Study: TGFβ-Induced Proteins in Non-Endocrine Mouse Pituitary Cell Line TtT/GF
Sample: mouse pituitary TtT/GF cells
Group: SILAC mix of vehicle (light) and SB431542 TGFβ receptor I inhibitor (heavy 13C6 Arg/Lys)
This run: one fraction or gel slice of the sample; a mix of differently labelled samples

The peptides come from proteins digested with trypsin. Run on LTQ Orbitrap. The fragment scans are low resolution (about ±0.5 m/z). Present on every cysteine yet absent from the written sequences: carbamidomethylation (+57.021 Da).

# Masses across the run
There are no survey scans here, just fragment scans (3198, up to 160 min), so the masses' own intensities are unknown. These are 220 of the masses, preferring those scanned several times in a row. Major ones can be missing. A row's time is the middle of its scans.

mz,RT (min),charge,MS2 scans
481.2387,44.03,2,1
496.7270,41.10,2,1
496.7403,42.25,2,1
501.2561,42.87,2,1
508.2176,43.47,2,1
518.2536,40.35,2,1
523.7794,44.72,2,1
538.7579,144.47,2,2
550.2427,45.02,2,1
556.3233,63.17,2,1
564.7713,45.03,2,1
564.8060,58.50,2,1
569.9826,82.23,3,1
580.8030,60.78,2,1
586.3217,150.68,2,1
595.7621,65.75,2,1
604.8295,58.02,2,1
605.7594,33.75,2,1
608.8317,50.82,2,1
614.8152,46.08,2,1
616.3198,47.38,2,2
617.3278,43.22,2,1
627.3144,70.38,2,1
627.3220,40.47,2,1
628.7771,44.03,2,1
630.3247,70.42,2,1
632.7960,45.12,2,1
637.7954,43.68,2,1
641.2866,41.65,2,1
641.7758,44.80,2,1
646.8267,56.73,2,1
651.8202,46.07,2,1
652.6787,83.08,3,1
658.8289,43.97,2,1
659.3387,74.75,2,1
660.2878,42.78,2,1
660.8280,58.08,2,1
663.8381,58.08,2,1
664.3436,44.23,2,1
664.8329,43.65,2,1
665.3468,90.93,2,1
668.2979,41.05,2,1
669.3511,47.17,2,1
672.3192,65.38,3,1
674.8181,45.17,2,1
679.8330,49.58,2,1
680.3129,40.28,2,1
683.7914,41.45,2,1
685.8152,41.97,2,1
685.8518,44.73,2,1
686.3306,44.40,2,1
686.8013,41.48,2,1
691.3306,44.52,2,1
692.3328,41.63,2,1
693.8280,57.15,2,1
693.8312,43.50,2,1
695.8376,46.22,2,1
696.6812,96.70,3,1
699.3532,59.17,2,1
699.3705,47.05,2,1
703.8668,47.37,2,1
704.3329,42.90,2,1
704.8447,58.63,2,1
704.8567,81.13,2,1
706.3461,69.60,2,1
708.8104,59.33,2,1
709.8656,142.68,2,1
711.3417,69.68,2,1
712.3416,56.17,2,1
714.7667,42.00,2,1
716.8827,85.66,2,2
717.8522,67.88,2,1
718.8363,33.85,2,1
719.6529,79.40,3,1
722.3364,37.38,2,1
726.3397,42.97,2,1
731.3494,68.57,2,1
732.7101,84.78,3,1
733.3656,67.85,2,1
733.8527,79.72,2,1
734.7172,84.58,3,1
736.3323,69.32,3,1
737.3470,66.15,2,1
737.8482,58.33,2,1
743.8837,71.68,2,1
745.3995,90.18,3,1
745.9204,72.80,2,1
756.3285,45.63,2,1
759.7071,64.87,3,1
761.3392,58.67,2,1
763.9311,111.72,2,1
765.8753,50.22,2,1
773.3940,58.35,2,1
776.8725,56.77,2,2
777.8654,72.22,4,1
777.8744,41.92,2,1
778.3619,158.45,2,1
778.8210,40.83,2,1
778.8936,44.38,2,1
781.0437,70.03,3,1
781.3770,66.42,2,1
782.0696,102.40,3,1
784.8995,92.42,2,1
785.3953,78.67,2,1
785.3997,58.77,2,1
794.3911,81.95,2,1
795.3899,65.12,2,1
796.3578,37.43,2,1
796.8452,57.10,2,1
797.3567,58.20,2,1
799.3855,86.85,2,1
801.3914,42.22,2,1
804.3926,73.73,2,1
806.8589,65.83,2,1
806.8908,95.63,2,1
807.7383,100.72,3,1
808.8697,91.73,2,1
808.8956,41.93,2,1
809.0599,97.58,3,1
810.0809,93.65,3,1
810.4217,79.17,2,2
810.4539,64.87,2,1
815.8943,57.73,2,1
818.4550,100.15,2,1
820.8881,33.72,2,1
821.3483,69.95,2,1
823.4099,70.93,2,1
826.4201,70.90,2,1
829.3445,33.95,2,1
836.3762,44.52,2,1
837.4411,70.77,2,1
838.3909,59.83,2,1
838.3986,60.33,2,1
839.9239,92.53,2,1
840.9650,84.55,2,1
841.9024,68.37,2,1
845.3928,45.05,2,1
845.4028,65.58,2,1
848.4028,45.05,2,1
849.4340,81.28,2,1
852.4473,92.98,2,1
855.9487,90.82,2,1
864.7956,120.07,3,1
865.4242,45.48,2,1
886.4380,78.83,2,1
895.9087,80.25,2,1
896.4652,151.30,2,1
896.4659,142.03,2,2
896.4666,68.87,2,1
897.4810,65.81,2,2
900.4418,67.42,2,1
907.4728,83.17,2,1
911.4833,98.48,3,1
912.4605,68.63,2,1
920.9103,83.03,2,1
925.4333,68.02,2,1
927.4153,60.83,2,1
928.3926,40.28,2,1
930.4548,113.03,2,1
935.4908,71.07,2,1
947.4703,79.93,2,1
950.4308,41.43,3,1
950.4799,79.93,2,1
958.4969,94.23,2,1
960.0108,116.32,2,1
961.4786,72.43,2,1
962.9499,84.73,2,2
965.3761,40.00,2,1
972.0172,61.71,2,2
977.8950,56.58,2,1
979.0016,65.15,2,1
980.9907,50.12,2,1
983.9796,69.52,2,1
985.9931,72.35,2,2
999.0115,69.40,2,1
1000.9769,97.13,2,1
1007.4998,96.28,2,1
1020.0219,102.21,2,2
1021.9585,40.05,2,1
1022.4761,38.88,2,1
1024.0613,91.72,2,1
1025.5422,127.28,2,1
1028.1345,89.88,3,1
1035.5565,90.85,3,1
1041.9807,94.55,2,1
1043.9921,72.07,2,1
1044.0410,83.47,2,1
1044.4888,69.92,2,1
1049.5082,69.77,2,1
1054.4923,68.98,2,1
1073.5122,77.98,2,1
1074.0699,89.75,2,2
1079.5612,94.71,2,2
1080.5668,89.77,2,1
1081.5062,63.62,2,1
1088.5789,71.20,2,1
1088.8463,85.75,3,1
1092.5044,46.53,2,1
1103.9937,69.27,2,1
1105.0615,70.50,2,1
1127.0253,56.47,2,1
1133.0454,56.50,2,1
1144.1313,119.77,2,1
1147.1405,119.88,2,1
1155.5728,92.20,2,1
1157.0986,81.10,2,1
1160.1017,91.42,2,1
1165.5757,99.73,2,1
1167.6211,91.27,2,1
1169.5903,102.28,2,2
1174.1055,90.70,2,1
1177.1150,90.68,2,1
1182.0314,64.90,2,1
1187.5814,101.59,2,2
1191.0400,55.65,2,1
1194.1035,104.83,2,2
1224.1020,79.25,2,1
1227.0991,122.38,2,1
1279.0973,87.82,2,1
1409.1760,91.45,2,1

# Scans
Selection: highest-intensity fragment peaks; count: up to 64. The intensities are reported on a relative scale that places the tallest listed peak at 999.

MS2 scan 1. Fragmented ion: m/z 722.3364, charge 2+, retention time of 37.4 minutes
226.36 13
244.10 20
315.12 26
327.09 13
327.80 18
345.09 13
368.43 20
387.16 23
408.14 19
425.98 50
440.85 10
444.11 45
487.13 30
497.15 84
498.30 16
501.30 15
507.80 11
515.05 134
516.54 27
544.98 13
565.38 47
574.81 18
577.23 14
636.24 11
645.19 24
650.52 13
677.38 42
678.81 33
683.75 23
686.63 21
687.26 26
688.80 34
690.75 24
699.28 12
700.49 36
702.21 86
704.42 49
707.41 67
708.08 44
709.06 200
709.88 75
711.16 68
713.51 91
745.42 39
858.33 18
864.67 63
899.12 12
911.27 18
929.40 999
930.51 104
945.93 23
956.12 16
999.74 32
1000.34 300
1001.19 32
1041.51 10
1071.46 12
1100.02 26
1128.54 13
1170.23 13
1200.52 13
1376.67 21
Candidate peptides:
  AEDGAAPSPSSETPK (confidence 99%)
From: Myristoylated alanine-rich C-kinase substrate (Marcks, P26645)
What each peak is: y7 at 745.42, y9 at 929.40, y10 at 1000.34, b5 at 444.11, b6 at 515.05, b8 at 699.28, b5-H2O at 425.98, b6-H2O at 497.15, a6 at 487.13, p-H2O²⁺ at 713.51, b6-H2O iso1 at 498.30, y9 iso1 at 930.51, y10 iso1 at 1001.19

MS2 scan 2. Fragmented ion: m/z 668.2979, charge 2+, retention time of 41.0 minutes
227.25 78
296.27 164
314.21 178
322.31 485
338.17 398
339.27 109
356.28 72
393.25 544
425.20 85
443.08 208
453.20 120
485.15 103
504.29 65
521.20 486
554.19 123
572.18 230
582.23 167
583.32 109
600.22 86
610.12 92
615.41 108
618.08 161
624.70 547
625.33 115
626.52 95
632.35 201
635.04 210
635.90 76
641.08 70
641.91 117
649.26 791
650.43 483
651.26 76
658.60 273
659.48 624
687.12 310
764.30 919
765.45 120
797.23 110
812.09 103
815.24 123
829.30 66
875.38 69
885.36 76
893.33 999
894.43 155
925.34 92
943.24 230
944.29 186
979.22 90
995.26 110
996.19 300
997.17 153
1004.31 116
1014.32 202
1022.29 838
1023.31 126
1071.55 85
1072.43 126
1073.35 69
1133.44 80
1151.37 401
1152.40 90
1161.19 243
Candidate peptides:
  SPEEEDQQAFR (confidence 99%)
From: Nestin (Nes, Q6P5H2)
What each peak is: y2 at 322.31, y3 at 393.25, y4 at 521.20, y5 at 649.26, y6 at 764.30, y7 at 893.33, y8 at 1022.29, y9 at 1151.37, y10²⁺ at 624.70, b4 at 443.08, b5 at 572.18, b6 at 687.12, b7 at 815.24, b8 at 943.24, b9 at 1014.32, y4-NH3 at 504.29, y7-H2O at 875.38, b5-H2O at 554.19, b7-H2O at 797.23, b8-H2O at 925.34, y9-H2O or a10 at 1133.44, p-H2O²⁺ at 659.48, y6 iso1 at 765.45, y7 iso1 at 894.43, y8 iso1 at 1023.31, y9 iso1 at 1152.40

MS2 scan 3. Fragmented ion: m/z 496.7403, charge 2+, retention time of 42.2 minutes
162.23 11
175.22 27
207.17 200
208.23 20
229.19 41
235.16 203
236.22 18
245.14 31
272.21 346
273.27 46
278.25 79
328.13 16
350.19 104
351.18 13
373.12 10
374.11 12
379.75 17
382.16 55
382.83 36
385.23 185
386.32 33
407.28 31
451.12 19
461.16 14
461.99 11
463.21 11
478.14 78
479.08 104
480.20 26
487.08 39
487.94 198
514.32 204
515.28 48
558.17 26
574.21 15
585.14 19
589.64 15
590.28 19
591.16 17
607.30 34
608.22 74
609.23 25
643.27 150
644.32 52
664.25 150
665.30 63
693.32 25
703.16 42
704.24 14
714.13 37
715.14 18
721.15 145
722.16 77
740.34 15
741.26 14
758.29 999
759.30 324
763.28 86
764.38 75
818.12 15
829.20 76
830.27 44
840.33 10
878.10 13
Candidate peptides:
  YADEEIPR (confidence 99%)
From: Filamin-B (Flnb, Q80X90)
What each peak is: y1 at 175.22, y2 at 272.21, y3 at 385.23, y4 at 514.32, y5 at 643.27, y6 at 758.29, b2 at 235.16, b3 at 350.19, b4 at 479.08, b5 at 608.22, b6 at 721.15, b6-H2O at 703.16, a2 at 207.17, a6 at 693.32, p-H2O²⁺ at 487.94, b3 iso1 at 351.18, y3 iso1 at 386.32, b4 iso1 at 480.20, y4 iso1 at 515.28, b5 iso1 at 609.23, y5 iso1 at 644.32, b6-H2O iso1 at 704.24, b6 iso1 at 722.16, y6 iso1 at 759.30

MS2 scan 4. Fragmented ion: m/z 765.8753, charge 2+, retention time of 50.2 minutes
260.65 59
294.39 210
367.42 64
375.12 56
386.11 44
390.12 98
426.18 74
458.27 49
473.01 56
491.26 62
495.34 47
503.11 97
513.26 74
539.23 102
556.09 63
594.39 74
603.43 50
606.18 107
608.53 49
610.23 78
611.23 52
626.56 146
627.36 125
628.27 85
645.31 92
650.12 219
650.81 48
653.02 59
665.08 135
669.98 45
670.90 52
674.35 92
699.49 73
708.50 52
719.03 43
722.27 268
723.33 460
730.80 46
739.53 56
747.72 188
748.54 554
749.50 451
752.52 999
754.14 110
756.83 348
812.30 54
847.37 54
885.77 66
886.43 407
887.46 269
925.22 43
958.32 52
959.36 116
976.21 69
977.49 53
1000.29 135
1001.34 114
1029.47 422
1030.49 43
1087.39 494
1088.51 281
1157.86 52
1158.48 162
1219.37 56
Candidate peptides:
  DGSLASNPYSGDLTK(+6) (confidence 99%)
From: Ubiquitin-associated protein 2-like (Ubap2l, Q80X50)
What each peak is: y5 at 539.23, y8 at 886.43, y9 at 1000.29, y10 at 1087.39, y11 at 1158.48, y14²⁺ at 708.50, b7 at 645.31, b5-H2O at 426.18, b6-H2O at 513.26, a6 at 503.11, p-H2O²⁺ at 756.83, y8 iso1 at 887.46, y10 iso1 at 1088.51

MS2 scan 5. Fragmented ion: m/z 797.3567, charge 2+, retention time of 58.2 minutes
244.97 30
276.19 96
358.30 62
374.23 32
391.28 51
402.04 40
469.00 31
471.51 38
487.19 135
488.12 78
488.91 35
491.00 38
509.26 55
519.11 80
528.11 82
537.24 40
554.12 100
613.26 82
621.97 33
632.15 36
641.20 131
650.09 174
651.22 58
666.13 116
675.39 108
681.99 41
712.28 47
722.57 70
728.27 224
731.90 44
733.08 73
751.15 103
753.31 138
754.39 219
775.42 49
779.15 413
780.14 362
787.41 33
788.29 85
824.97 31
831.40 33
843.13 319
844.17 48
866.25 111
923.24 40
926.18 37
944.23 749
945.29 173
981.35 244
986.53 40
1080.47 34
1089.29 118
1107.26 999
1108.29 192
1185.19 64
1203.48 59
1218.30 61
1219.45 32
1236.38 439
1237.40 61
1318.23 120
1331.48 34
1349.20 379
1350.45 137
Candidate peptides:
  MLLEYTDSSYDEK (confidence 99%)
From: Glutathione S-transferase Mu 1 (Gstm1, P10649)
What each peak is: y2 at 276.19, y3 at 391.28, y4 at 554.12, y5 at 641.20, y6 at 728.27, y7 at 843.13, y8 at 944.23, y9 at 1107.26, y10 at 1236.38, y11 at 1349.20, y11²⁺ at 675.39, y12²⁺ at 731.90, b2 at 244.97, b4 at 487.19, b5 at 650.09, b6 at 751.15, b7 at 866.25, b10 at 1203.48, b11 at 1318.23, y8-H2O at 926.18, y9-H2O at 1089.29, y10-H2O at 1218.30, y11-H2O at 1331.48, y11-H2O²⁺ at 666.13, b4-H2O at 469.00, b5-H2O at 632.15, b6-H2O at 733.08, p-H2O²⁺ at 788.29, b5 iso1 at 651.22, y7 iso1 at 844.17, y8 iso1 at 945.29, y9 iso1 at 1108.29, y10 iso1 at 1237.40

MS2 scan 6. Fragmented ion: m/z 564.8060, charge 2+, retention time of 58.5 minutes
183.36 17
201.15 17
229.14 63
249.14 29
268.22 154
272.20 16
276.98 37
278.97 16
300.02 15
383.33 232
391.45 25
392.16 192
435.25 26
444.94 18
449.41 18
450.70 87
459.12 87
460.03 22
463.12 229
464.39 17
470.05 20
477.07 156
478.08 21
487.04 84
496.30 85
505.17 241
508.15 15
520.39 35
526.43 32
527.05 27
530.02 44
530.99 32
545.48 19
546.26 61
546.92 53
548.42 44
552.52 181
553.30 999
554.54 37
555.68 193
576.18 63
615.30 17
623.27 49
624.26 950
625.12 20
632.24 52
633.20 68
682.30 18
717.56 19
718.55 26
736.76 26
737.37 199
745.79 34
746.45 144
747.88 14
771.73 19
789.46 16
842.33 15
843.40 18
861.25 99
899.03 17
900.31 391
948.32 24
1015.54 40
Candidate peptides:
  IDYIAGLDSR(+6) (confidence 99%)
From: Adenine phosphoribosyltransferase (Aprt, P08030)
What each peak is: y2 at 268.22, y3 at 383.33, y4 at 496.30, y5 at 553.30, y6 at 624.26, y7 at 737.37, y8 at 900.31, y8²⁺ at 450.70, y9 at 1015.54, b2 at 229.14, b3 at 392.16, b4 at 505.17, b5 at 576.18, b6 at 633.20, b7 at 746.45, b8 at 861.25, b9 at 948.32, b4-H2O at 487.04, a4 at 477.07, p-H2O²⁺ at 555.68, y6 iso1 at 625.12

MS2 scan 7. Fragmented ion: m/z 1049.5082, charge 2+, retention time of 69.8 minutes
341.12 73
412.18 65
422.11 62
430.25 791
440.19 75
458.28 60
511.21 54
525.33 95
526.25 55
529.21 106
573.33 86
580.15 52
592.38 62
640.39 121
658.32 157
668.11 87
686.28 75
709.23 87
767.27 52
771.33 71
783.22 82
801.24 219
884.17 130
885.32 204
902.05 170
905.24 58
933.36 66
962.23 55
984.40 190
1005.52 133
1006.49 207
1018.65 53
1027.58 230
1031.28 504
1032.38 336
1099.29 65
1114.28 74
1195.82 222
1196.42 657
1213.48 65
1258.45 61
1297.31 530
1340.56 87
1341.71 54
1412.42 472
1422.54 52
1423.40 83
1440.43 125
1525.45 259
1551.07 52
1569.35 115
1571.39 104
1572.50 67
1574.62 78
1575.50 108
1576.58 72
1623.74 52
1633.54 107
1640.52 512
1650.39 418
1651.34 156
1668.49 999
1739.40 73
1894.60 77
Candidate peptides:
  CPTVDIDTPDVNIEVPEGK (confidence 99%)
From: AHNAK nucleoprotein (Ahnak, E9Q616)
What each peak is: y4 at 430.25, y5 at 529.21, y7 at 771.33, y8 at 885.32, y9 at 984.40, y10 at 1099.29, y11 at 1196.42, y12 at 1297.31, y13 at 1412.42, y14 at 1525.45, y15 at 1640.52, b6 at 686.28, b7 at 801.24, b8 at 902.05, b10 at 1114.28, b11 at 1213.48, b13 at 1440.43, b14 at 1569.35, b15 at 1668.49, b17 at 1894.60, y5-H2O at 511.21, b3-H2O at 341.12, b4-H2O at 440.19, b6-H2O at 668.11, b7-H2O at 783.22, b8-H2O at 884.17, b13-H2O at 1422.54, b13-NH3 at 1423.40, b15-H2O at 1650.39, y6 or a6 at 658.32, b15-H2O iso1 at 1651.34

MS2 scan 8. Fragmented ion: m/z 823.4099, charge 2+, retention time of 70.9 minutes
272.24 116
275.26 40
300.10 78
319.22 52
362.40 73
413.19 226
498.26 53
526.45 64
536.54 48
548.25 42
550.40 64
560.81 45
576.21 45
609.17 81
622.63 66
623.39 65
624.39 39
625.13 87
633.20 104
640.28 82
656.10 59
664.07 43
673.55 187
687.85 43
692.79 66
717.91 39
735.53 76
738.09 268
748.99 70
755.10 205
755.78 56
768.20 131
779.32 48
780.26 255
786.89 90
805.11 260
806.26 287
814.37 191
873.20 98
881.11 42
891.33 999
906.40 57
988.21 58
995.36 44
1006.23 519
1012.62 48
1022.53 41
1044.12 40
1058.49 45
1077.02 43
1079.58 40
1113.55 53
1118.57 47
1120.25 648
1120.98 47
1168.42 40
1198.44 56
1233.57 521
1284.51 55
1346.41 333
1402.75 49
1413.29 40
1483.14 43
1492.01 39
Candidate peptides:
  WLLLNDPEDTSSGAK (confidence 99%)
From: Myoferlin (Myof, Q69ZN7)
What each peak is: y3 at 275.26, y6 at 550.40, y9 at 891.33, y10 at 1006.23, y11 at 1120.25, y11²⁺ at 560.81, y12 at 1233.57, y13 at 1346.41, y13²⁺ at 673.55, b2 at 300.10, b3 at 413.19, b4 at 526.45, b5 at 640.28, b6 at 755.10, b11 at 1284.51, y9-H2O at 873.20, y10-H2O at 988.21, b6-NH3 at 738.09, a2 at 272.24, a4 at 498.26, p-H2O²⁺ at 814.37

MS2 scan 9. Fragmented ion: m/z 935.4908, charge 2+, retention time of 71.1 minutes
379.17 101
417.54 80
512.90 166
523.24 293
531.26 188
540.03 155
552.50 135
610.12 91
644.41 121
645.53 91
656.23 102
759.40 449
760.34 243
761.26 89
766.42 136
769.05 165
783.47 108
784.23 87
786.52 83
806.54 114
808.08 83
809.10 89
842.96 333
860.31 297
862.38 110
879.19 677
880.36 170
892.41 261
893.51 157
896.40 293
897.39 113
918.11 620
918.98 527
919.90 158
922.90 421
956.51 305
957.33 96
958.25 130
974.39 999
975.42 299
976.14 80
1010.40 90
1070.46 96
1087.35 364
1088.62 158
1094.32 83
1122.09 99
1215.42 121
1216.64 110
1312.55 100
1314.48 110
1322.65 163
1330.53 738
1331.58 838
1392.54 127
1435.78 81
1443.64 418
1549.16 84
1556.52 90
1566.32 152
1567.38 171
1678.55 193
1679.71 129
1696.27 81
Candidate peptides:
  ANLQIDQINTDLNLER (confidence 99%)
From: Myosin-9 (Myh9, Q8VDD5)
What each peak is: y4 at 531.26, y5 at 644.41, y6 at 759.40, y7 at 860.31, y8 at 974.39, y9 at 1087.35, y10 at 1215.42, y11 at 1330.53, y12 at 1443.64, y13²⁺ at 786.52, y14²⁺ at 842.96, b8 at 896.40, b9 at 1010.40, y9-NH3 at 1070.46, y11-H2O at 1312.55, b5-NH3 at 523.24, b7-NH3 at 766.42, b12-NH3 at 1322.65, y6 iso1 at 760.34, b8 iso1 at 897.39, y8 iso1 at 975.42

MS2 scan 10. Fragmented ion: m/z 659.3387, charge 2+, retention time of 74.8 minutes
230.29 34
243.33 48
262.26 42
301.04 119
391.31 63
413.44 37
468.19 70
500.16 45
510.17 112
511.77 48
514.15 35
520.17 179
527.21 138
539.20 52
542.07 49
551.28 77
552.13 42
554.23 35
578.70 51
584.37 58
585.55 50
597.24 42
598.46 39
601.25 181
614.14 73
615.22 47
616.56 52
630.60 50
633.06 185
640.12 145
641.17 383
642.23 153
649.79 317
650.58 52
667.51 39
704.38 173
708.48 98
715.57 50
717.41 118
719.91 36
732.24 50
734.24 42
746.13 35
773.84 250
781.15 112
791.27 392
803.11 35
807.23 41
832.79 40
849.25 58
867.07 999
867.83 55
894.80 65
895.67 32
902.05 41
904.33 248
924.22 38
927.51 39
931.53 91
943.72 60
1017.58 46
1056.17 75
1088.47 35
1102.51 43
Candidate peptides:
  DNALLSAIEESR (confidence 99%)
From: Nuclear pore complex protein Nup93 (Nup93, Q8BJ71)
What each peak is: y4 at 520.17, y5 at 633.06, y6 at 704.38, y7 at 791.27, y8 at 904.33, y9 at 1017.58, y10 at 1088.47, b3 at 301.04, b5 at 527.21, b6 at 614.14, b9 at 927.51, b5-NH3 at 510.17, b6-NH3 at 597.24, b8-NH3 at 781.15

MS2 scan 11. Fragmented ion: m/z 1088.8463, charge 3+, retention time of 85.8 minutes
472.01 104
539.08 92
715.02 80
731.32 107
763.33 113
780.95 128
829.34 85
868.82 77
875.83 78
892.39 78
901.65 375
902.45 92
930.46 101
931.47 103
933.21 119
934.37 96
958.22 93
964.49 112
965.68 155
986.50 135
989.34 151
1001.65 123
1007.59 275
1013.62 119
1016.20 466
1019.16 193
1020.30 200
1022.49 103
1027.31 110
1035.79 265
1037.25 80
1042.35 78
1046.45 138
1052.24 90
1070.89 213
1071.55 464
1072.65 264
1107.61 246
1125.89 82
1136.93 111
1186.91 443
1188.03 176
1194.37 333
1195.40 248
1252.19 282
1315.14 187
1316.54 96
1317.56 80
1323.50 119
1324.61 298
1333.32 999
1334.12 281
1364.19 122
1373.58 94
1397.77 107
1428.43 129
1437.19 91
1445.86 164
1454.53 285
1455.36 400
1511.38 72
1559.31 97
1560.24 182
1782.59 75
Candidate peptides:
  DIENQYETQITQIEHEVSSSGQEVQSSAK (confidence 99%)
From: Keratin, type I cytoskeletal 9 (KRT9, P35527, Homo sapiens) (or a close relative), a common contaminant
What each peak is: y9 at 933.21, y10 at 1020.30, y11 at 1107.61, y12 at 1194.37, y17²⁺ at 901.65, y18²⁺ at 965.68, y19²⁺ at 1016.20, y21²⁺ at 1136.93, y22²⁺ at 1186.91, y24²⁺ at 1333.32, y26²⁺ at 1454.53, b4 at 472.01, b6 at 763.33, b16²⁺ at 986.50, b17²⁺ at 1035.79, b23²⁺ at 1323.50, b24²⁺ at 1373.58, b25²⁺ at 1437.19, b24-H2O²⁺ at 1364.19, y12 iso1 at 1195.40

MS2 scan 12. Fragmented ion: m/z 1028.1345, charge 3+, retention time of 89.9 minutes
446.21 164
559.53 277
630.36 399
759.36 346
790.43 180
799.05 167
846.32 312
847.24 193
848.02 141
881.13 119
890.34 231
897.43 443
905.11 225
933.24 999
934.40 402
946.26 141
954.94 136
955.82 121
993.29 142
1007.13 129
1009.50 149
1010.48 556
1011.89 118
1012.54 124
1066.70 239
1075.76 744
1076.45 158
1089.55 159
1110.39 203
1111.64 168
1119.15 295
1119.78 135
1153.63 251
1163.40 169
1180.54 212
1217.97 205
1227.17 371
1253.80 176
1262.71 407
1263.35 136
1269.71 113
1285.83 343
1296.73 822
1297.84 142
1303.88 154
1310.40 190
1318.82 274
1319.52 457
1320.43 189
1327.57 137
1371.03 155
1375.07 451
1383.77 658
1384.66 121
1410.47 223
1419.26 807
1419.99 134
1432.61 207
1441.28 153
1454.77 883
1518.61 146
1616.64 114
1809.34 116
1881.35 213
Candidate peptides:
  VDEFPLCGHMVSDEYEQLSSEALEAAR (confidence 99%)
From: Large ribosomal subunit protein uL16 (Rpl10, Q6ZWV3) (or a close relative)
What each peak is: y4 at 446.21, y5 at 559.53, y6 at 630.36, y7 at 759.36, y8 at 846.32, y9 at 933.24, y23²⁺ at 1296.73, b14 at 1616.64, b16²⁺ at 954.94, b18²⁺ at 1075.76, b19²⁺ at 1119.15, b21²⁺ at 1227.17, b22²⁺ at 1262.71, b23²⁺ at 1319.52, b24²⁺ at 1383.77, b25²⁺ at 1419.26, b26²⁺ at 1454.77, b18-H2O²⁺ at 1066.70, b20-H2O²⁺ at 1153.63, b21-H2O²⁺ at 1217.97, b22-H2O²⁺ at 1253.80, b23-H2O²⁺ or b23-NH3²⁺ at 1310.40, y8 iso1 at 847.24, y9 iso1 at 934.40

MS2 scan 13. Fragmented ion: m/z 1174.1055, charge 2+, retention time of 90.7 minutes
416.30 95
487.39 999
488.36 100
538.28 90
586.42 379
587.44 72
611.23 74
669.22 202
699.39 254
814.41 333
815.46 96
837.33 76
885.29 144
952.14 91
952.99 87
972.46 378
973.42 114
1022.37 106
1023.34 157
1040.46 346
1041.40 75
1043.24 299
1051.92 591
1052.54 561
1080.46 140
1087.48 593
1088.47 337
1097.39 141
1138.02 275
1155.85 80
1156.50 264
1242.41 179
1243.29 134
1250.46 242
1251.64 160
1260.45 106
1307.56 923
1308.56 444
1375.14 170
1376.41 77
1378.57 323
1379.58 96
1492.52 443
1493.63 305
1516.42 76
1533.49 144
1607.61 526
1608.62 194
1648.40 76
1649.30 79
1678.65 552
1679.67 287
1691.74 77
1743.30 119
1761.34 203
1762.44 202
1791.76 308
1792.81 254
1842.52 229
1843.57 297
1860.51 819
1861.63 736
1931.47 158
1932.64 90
Candidate peptides:
  MLPTIIADNAGYDSADLVAQLR (confidence 99%)
From: T-complex protein 1 subunit beta (Cct2, P80314)
What each peak is: y3 at 416.30, y4 at 487.39, y5 at 586.42, y6 at 699.39, y7 at 814.41, y8 at 885.29, y9 at 972.46, y10 at 1087.48, y11 at 1250.46, y12 at 1307.56, y13 at 1378.57, y14 at 1492.52, y15 at 1607.61, y16 at 1678.65, y17 at 1791.76, y20²⁺ at 1051.92, b6 at 669.22, b10 at 1040.46, b11 at 1097.39, b12 at 1260.45, b15 at 1533.49, b5-H2O at 538.28, b8-H2O at 837.33, b10-H2O at 1022.37, b10-NH3 at 1023.34, b11-NH3 at 1080.46, y4 iso1 at 488.36, y5 iso1 at 587.44, y7 iso1 at 815.46, y9 iso1 at 973.42, b10 iso1 at 1041.40, y10 iso1 at 1088.47, y11 iso1 at 1251.64, y12 iso1 at 1308.56, y13 iso1 at 1379.58, y14 iso1 at 1493.63, y15 iso1 at 1608.62, y16 iso1 at 1679.67, y17 iso1 at 1792.81

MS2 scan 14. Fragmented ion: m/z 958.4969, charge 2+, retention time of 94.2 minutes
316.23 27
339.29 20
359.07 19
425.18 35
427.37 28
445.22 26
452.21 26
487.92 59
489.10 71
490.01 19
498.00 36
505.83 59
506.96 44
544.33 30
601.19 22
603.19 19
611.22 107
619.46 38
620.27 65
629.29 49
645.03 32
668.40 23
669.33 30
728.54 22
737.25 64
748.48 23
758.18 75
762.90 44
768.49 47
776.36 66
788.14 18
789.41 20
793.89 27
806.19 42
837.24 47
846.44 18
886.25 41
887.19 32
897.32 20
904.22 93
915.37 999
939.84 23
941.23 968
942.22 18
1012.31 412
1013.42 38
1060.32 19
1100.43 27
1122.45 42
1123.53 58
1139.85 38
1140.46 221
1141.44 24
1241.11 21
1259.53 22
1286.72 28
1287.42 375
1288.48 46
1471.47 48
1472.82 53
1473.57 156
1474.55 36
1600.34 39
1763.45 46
Candidate peptides:
  EISLWFQPEELVEYK(+6) (confidence 99%)
From: Nucleoside diphosphate kinase A (Nme1, P15532)
What each peak is: y2 at 316.23, y3 at 445.22, y4 at 544.33, y7 at 915.37, y8 at 1012.31, y9 at 1140.46, y10 at 1287.42, y11 at 1473.57, y11²⁺ at 737.25, y12²⁺ at 793.89, y13²⁺ at 837.24, b5 at 629.29, b6 at 776.36, b7 at 904.22, b10 at 1259.53, b12 at 1471.47, y7-H2O at 897.32, y9-H2O at 1122.45, y9-NH3 at 1123.53, b4-H2O at 425.18, b5-H2O at 611.22, b6-H2O at 758.18, b7-H2O at 886.25, a5 at 601.19, y8 iso1 at 1013.42, y9 iso1 at 1141.44, y10 iso1 at 1288.48, y11 iso1 at 1474.55

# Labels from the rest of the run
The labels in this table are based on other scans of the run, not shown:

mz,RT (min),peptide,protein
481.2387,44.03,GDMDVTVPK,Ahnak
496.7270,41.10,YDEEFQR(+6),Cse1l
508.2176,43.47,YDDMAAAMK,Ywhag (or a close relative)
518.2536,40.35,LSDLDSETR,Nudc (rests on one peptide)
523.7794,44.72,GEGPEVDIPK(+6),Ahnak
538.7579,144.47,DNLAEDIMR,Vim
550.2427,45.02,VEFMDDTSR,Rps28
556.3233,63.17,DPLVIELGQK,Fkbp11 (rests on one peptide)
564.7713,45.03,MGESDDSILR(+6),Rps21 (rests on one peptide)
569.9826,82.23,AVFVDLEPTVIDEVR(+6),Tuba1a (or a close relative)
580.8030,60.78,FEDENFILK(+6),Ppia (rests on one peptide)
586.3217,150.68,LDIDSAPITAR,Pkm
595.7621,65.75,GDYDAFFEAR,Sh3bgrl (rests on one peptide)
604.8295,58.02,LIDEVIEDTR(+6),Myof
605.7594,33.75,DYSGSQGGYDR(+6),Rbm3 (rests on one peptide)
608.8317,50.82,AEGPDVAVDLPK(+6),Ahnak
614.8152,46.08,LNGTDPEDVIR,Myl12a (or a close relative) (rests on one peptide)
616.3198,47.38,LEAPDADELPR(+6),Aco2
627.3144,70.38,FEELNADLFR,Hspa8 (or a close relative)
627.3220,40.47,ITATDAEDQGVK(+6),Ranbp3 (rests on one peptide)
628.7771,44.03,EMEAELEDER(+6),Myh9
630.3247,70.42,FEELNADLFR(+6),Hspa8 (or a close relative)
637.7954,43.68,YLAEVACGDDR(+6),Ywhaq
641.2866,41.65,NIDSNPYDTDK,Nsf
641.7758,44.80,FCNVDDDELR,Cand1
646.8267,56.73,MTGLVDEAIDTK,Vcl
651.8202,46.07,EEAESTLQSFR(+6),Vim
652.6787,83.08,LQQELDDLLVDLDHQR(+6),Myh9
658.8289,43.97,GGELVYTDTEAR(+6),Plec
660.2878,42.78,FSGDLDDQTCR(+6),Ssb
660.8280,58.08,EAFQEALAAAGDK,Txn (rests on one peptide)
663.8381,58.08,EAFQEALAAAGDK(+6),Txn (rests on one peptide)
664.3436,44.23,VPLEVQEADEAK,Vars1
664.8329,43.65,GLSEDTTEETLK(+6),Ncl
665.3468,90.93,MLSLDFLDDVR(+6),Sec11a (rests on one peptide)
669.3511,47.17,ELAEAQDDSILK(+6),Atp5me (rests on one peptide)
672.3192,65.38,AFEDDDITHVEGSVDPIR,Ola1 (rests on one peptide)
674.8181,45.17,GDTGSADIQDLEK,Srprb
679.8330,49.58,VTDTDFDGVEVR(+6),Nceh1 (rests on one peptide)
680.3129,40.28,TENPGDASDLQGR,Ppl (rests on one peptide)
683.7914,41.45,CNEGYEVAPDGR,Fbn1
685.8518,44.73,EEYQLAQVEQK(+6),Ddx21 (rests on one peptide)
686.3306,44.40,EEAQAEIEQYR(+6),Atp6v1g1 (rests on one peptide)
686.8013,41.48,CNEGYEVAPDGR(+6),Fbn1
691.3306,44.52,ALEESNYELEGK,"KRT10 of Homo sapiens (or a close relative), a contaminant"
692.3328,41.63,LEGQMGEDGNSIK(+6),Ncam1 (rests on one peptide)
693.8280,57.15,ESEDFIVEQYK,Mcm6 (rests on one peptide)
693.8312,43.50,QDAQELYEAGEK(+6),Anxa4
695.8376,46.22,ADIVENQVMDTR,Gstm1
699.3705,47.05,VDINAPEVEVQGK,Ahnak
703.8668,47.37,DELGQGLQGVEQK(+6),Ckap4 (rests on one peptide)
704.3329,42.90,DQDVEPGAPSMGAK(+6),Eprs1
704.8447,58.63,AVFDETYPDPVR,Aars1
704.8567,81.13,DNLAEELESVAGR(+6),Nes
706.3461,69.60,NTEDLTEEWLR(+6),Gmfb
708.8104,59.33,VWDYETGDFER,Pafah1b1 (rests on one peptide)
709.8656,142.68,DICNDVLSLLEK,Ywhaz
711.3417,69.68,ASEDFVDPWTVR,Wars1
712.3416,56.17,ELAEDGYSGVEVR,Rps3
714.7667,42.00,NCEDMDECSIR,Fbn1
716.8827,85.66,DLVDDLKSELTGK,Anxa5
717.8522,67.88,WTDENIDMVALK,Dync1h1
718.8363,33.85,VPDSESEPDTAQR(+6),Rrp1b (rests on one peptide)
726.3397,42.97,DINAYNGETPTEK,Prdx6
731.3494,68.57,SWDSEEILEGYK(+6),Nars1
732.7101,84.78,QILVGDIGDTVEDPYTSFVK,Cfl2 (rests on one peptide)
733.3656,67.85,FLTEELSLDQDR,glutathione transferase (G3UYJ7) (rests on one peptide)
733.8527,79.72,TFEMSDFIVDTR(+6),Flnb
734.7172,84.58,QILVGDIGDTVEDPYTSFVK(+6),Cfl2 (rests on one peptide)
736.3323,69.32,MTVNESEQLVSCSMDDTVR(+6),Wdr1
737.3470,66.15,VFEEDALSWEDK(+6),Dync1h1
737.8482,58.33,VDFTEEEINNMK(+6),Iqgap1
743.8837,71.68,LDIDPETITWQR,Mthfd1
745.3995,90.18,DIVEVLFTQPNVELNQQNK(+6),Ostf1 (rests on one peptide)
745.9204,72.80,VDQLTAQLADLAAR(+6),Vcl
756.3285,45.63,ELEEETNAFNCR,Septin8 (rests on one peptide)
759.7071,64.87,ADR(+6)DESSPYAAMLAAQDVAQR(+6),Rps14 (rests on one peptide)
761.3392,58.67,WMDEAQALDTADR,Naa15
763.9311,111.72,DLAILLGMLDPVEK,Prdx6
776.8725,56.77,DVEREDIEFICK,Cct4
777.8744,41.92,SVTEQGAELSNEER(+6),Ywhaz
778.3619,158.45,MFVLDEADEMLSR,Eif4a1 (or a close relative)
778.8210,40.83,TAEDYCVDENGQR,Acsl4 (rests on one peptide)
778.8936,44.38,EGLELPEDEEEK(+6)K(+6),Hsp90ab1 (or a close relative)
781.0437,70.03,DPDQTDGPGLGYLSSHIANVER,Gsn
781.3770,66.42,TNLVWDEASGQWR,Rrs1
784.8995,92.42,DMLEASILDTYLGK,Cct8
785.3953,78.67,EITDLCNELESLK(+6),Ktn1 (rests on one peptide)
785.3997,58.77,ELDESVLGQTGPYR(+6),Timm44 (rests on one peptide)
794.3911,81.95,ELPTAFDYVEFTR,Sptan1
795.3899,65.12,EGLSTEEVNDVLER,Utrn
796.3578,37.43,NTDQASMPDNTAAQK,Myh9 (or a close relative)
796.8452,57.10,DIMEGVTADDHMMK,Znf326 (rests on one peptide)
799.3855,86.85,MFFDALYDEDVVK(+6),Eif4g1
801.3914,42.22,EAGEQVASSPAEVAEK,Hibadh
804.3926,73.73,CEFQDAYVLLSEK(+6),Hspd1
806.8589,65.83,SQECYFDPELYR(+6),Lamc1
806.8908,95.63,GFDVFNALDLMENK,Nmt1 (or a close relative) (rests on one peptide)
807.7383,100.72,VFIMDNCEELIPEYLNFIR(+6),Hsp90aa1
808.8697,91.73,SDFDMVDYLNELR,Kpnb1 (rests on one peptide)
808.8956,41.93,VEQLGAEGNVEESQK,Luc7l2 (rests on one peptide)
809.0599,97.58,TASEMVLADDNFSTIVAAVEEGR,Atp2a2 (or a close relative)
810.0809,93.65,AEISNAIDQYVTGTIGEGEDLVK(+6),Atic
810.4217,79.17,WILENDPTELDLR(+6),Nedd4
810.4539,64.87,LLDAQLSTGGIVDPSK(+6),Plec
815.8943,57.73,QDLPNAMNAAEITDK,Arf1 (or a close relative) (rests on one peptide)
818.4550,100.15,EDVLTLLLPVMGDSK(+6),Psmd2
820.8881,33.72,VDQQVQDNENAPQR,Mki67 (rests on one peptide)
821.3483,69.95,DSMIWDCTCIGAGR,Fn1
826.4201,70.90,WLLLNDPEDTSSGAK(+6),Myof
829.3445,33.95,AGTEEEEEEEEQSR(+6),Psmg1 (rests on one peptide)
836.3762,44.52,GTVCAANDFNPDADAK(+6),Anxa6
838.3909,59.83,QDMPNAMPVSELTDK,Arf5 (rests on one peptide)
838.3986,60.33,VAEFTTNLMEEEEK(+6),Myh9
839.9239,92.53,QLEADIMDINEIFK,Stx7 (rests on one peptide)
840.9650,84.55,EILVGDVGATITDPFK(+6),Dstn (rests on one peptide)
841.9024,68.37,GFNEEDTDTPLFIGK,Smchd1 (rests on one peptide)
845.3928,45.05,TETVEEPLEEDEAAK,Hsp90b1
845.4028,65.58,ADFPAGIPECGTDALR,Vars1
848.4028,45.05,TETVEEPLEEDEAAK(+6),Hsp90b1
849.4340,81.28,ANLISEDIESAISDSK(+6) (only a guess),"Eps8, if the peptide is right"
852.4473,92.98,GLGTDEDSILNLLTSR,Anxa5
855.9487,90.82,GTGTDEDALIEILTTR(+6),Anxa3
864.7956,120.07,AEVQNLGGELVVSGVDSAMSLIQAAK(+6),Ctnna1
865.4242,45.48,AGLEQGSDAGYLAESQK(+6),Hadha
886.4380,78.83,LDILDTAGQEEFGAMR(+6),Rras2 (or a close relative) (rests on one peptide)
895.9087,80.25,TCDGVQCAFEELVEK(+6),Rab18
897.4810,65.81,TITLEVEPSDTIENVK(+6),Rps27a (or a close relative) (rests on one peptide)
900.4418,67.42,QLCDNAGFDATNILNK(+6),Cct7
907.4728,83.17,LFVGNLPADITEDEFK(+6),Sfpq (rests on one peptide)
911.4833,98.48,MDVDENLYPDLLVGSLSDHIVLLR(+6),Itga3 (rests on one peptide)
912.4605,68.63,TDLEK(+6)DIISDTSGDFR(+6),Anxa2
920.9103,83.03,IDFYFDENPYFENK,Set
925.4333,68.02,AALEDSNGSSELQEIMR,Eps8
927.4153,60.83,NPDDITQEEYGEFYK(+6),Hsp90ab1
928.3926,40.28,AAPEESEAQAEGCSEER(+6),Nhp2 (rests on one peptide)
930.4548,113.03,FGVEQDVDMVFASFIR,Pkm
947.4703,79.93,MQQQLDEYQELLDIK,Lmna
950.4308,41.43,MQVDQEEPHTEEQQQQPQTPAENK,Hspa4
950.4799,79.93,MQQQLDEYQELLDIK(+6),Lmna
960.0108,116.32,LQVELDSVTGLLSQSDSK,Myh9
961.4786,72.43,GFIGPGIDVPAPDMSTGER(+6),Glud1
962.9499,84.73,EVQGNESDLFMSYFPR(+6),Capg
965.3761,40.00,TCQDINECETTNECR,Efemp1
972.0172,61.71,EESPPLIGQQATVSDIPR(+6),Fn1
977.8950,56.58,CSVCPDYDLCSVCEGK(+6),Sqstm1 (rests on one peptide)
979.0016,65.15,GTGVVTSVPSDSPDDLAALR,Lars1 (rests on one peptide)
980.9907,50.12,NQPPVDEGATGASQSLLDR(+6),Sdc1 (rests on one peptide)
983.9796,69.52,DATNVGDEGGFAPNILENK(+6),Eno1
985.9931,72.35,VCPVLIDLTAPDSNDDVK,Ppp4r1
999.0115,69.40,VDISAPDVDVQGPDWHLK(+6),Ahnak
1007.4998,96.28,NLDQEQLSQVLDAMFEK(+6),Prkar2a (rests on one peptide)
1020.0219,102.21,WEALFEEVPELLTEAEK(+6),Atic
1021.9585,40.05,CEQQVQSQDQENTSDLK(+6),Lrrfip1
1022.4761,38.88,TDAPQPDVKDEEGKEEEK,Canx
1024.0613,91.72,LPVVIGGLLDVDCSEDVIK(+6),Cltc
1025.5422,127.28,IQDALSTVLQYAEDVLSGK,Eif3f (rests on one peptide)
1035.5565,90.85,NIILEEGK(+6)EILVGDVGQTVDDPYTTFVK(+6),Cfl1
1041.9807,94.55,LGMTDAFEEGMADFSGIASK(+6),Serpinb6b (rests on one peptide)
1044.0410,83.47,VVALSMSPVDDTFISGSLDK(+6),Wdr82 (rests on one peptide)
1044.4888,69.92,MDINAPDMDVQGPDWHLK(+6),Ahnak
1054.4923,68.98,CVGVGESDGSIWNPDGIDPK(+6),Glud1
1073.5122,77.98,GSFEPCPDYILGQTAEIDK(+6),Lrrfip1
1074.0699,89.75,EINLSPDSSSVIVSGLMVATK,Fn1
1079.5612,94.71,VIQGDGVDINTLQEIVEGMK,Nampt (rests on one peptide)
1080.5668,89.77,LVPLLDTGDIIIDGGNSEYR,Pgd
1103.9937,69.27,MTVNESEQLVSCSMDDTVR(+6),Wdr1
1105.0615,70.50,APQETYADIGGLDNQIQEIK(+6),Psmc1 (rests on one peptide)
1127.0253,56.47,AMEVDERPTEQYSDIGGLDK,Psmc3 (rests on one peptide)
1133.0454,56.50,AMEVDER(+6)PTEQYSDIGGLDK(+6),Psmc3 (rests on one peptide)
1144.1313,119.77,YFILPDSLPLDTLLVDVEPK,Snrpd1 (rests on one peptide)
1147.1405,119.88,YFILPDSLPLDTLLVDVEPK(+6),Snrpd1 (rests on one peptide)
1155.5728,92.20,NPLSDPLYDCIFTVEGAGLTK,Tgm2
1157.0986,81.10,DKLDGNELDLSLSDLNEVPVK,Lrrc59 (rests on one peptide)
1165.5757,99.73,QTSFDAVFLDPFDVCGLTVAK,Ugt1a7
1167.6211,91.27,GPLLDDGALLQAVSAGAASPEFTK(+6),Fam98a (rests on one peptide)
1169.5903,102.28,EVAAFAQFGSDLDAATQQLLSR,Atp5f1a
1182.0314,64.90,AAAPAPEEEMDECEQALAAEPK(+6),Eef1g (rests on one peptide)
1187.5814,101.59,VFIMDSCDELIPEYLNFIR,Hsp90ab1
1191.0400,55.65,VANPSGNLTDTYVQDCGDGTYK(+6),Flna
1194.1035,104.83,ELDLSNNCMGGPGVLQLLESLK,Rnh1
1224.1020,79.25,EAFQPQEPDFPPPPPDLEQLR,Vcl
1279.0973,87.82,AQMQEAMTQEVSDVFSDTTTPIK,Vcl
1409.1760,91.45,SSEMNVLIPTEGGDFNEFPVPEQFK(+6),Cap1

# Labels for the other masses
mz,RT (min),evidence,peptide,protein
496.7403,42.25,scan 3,YADEEIPR,Flnb
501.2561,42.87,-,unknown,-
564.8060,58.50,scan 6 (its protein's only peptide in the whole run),IDYIAGLDSR(+6),Aprt (rests on one peptide)
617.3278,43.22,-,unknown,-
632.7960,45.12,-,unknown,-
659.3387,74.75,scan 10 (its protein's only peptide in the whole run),DNALLSAIEESR,Nup93 (rests on one peptide)
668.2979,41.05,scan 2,SPEEEDQQAFR,Nes
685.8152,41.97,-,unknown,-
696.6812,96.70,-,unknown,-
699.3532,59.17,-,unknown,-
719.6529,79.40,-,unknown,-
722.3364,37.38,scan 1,AEDGAAPSPSSETPK,Marcks
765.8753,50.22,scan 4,DGSLASNPYSGDLTK(+6),Ubap2l
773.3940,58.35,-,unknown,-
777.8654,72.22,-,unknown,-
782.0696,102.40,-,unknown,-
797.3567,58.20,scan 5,MLLEYTDSSYDEK,Gstm1
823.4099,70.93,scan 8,WLLLNDPEDTSSGAK,Myof
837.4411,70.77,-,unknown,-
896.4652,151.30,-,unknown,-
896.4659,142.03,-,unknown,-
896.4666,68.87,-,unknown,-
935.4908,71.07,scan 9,ANLQIDQINTDLNLER,Myh9
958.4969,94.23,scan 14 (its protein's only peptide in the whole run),EISLWFQPEELVEYK(+6),Nme1 (rests on one peptide)
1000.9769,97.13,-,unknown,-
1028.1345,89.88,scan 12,VDEFPLCGHMVSDEYEQLSSEALEAAR,Rpl10 (or a close relative)
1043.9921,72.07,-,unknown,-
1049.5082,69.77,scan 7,CPTVDIDTPDVNIEVPEGK,Ahnak
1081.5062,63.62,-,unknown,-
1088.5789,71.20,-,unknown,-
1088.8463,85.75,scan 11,DIENQYETQITQIEHEVSSSGQEVQSSAK,"KRT9 of Homo sapiens (or a close relative), a contaminant"
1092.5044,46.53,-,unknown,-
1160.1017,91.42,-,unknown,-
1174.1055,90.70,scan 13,MLPTIIADNAGYDSADLVAQLR,Cct2
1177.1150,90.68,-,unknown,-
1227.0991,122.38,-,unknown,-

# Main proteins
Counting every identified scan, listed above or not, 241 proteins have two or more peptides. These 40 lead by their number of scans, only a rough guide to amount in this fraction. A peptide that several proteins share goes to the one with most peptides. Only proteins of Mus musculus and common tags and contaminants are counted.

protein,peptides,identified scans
"Vimentin (Vim, P20152)",7,133
"Alpha-enolase (Eno1, P17182)",4,102
"Actin, cytoplasmic 2 (Actg1, P63260) (or a close relative)",2,90
"Endoplasmin (Hsp90b1, P08113)",6,83
"Annexin A1 (Anxa1, P10107)",4,73
"Annexin A2 (Anxa2, P07356)",4,66
"AHNAK nucleoprotein (Ahnak, E9Q616)",36,57
"Heat shock protein HSP 90-beta (Hsp90ab1, P11499)",9,42
"Pyruvate kinase PKM (Pkm, P52480)",7,42
"Myosin-9 (Myh9, Q8VDD5)",21,41
"60 kDa heat shock protein, mitochondrial (Hspd1, P63038)",8,30
"Nestin (Nes, Q6P5H2)",14,27
"Protein disulfide-isomerase (P4hb, P09103)",4,26
"Phosphoglycerate kinase 1 (Pgk1, P09411)",2,26
"Plectin (Plec, Q9QXS1)",15,25
"Tubulin alpha-1A chain (Tuba1a, P68369) (or a close relative)",4,23
"Translationally-controlled tumor protein (Tpt1, P63028)",2,20
"Spectrin beta chain, non-erythrocytic 1 (Sptbn1, Q62261)",13,19
"Filamin-B (Flnb, Q80X90)",10,16
"Filamin-A (Flna, Q8BTM8)",8,16
"Heterogeneous nuclear ribonucleoprotein A3 (Hnrnpa3, Q8BG05)",2,16
"14-3-3 protein zeta/delta (Ywhaz, P63101)",6,14
"Vinculin (Vcl, Q64727)",8,13
"Talin-1 (Tln1, P26039)",6,13
"Alpha-actinin-1 (Actn1, Q7TPR4)",8,11
"Elongation factor 2 (Eef2, P58252)",7,11
"Calnexin (Canx, P35564)",6,11
"Filamin-C (Flnc, Q8VHX6)",6,11
"Calreticulin (Calr, P14211)",5,11
"Prolow-density lipoprotein receptor-related protein 1 (Lrp1, Q91ZX7)",9,10
"Ras GTPase-activating-like protein IQGAP1 (Iqgap1, Q9JKF1)",7,10
"Endoplasmic reticulum chaperone BiP (Hspa5, P20029)",6,10
"Clathrin heavy chain 1 (Cltc, Q68FD5)",6,10
"Fibronectin (Fn1, P11276)",6,10
"Spectrin alpha chain, non-erythrocytic 1 (Sptan1, P16546)",6,10
"ATP synthase F(1) complex subunit alpha, mitochondrial (Atp5f1a, Q03265)",3,10
"Small ribosomal subunit protein eS4 (Rps4x, P62702)",2,10
"Prolyl endopeptidase (Prep, Q9QUR6)",6,9
"Protein disulfide-isomerase A4 (Pdia4, P08003)",6,9
"Nucleolin (Ncl, P09405)",6,9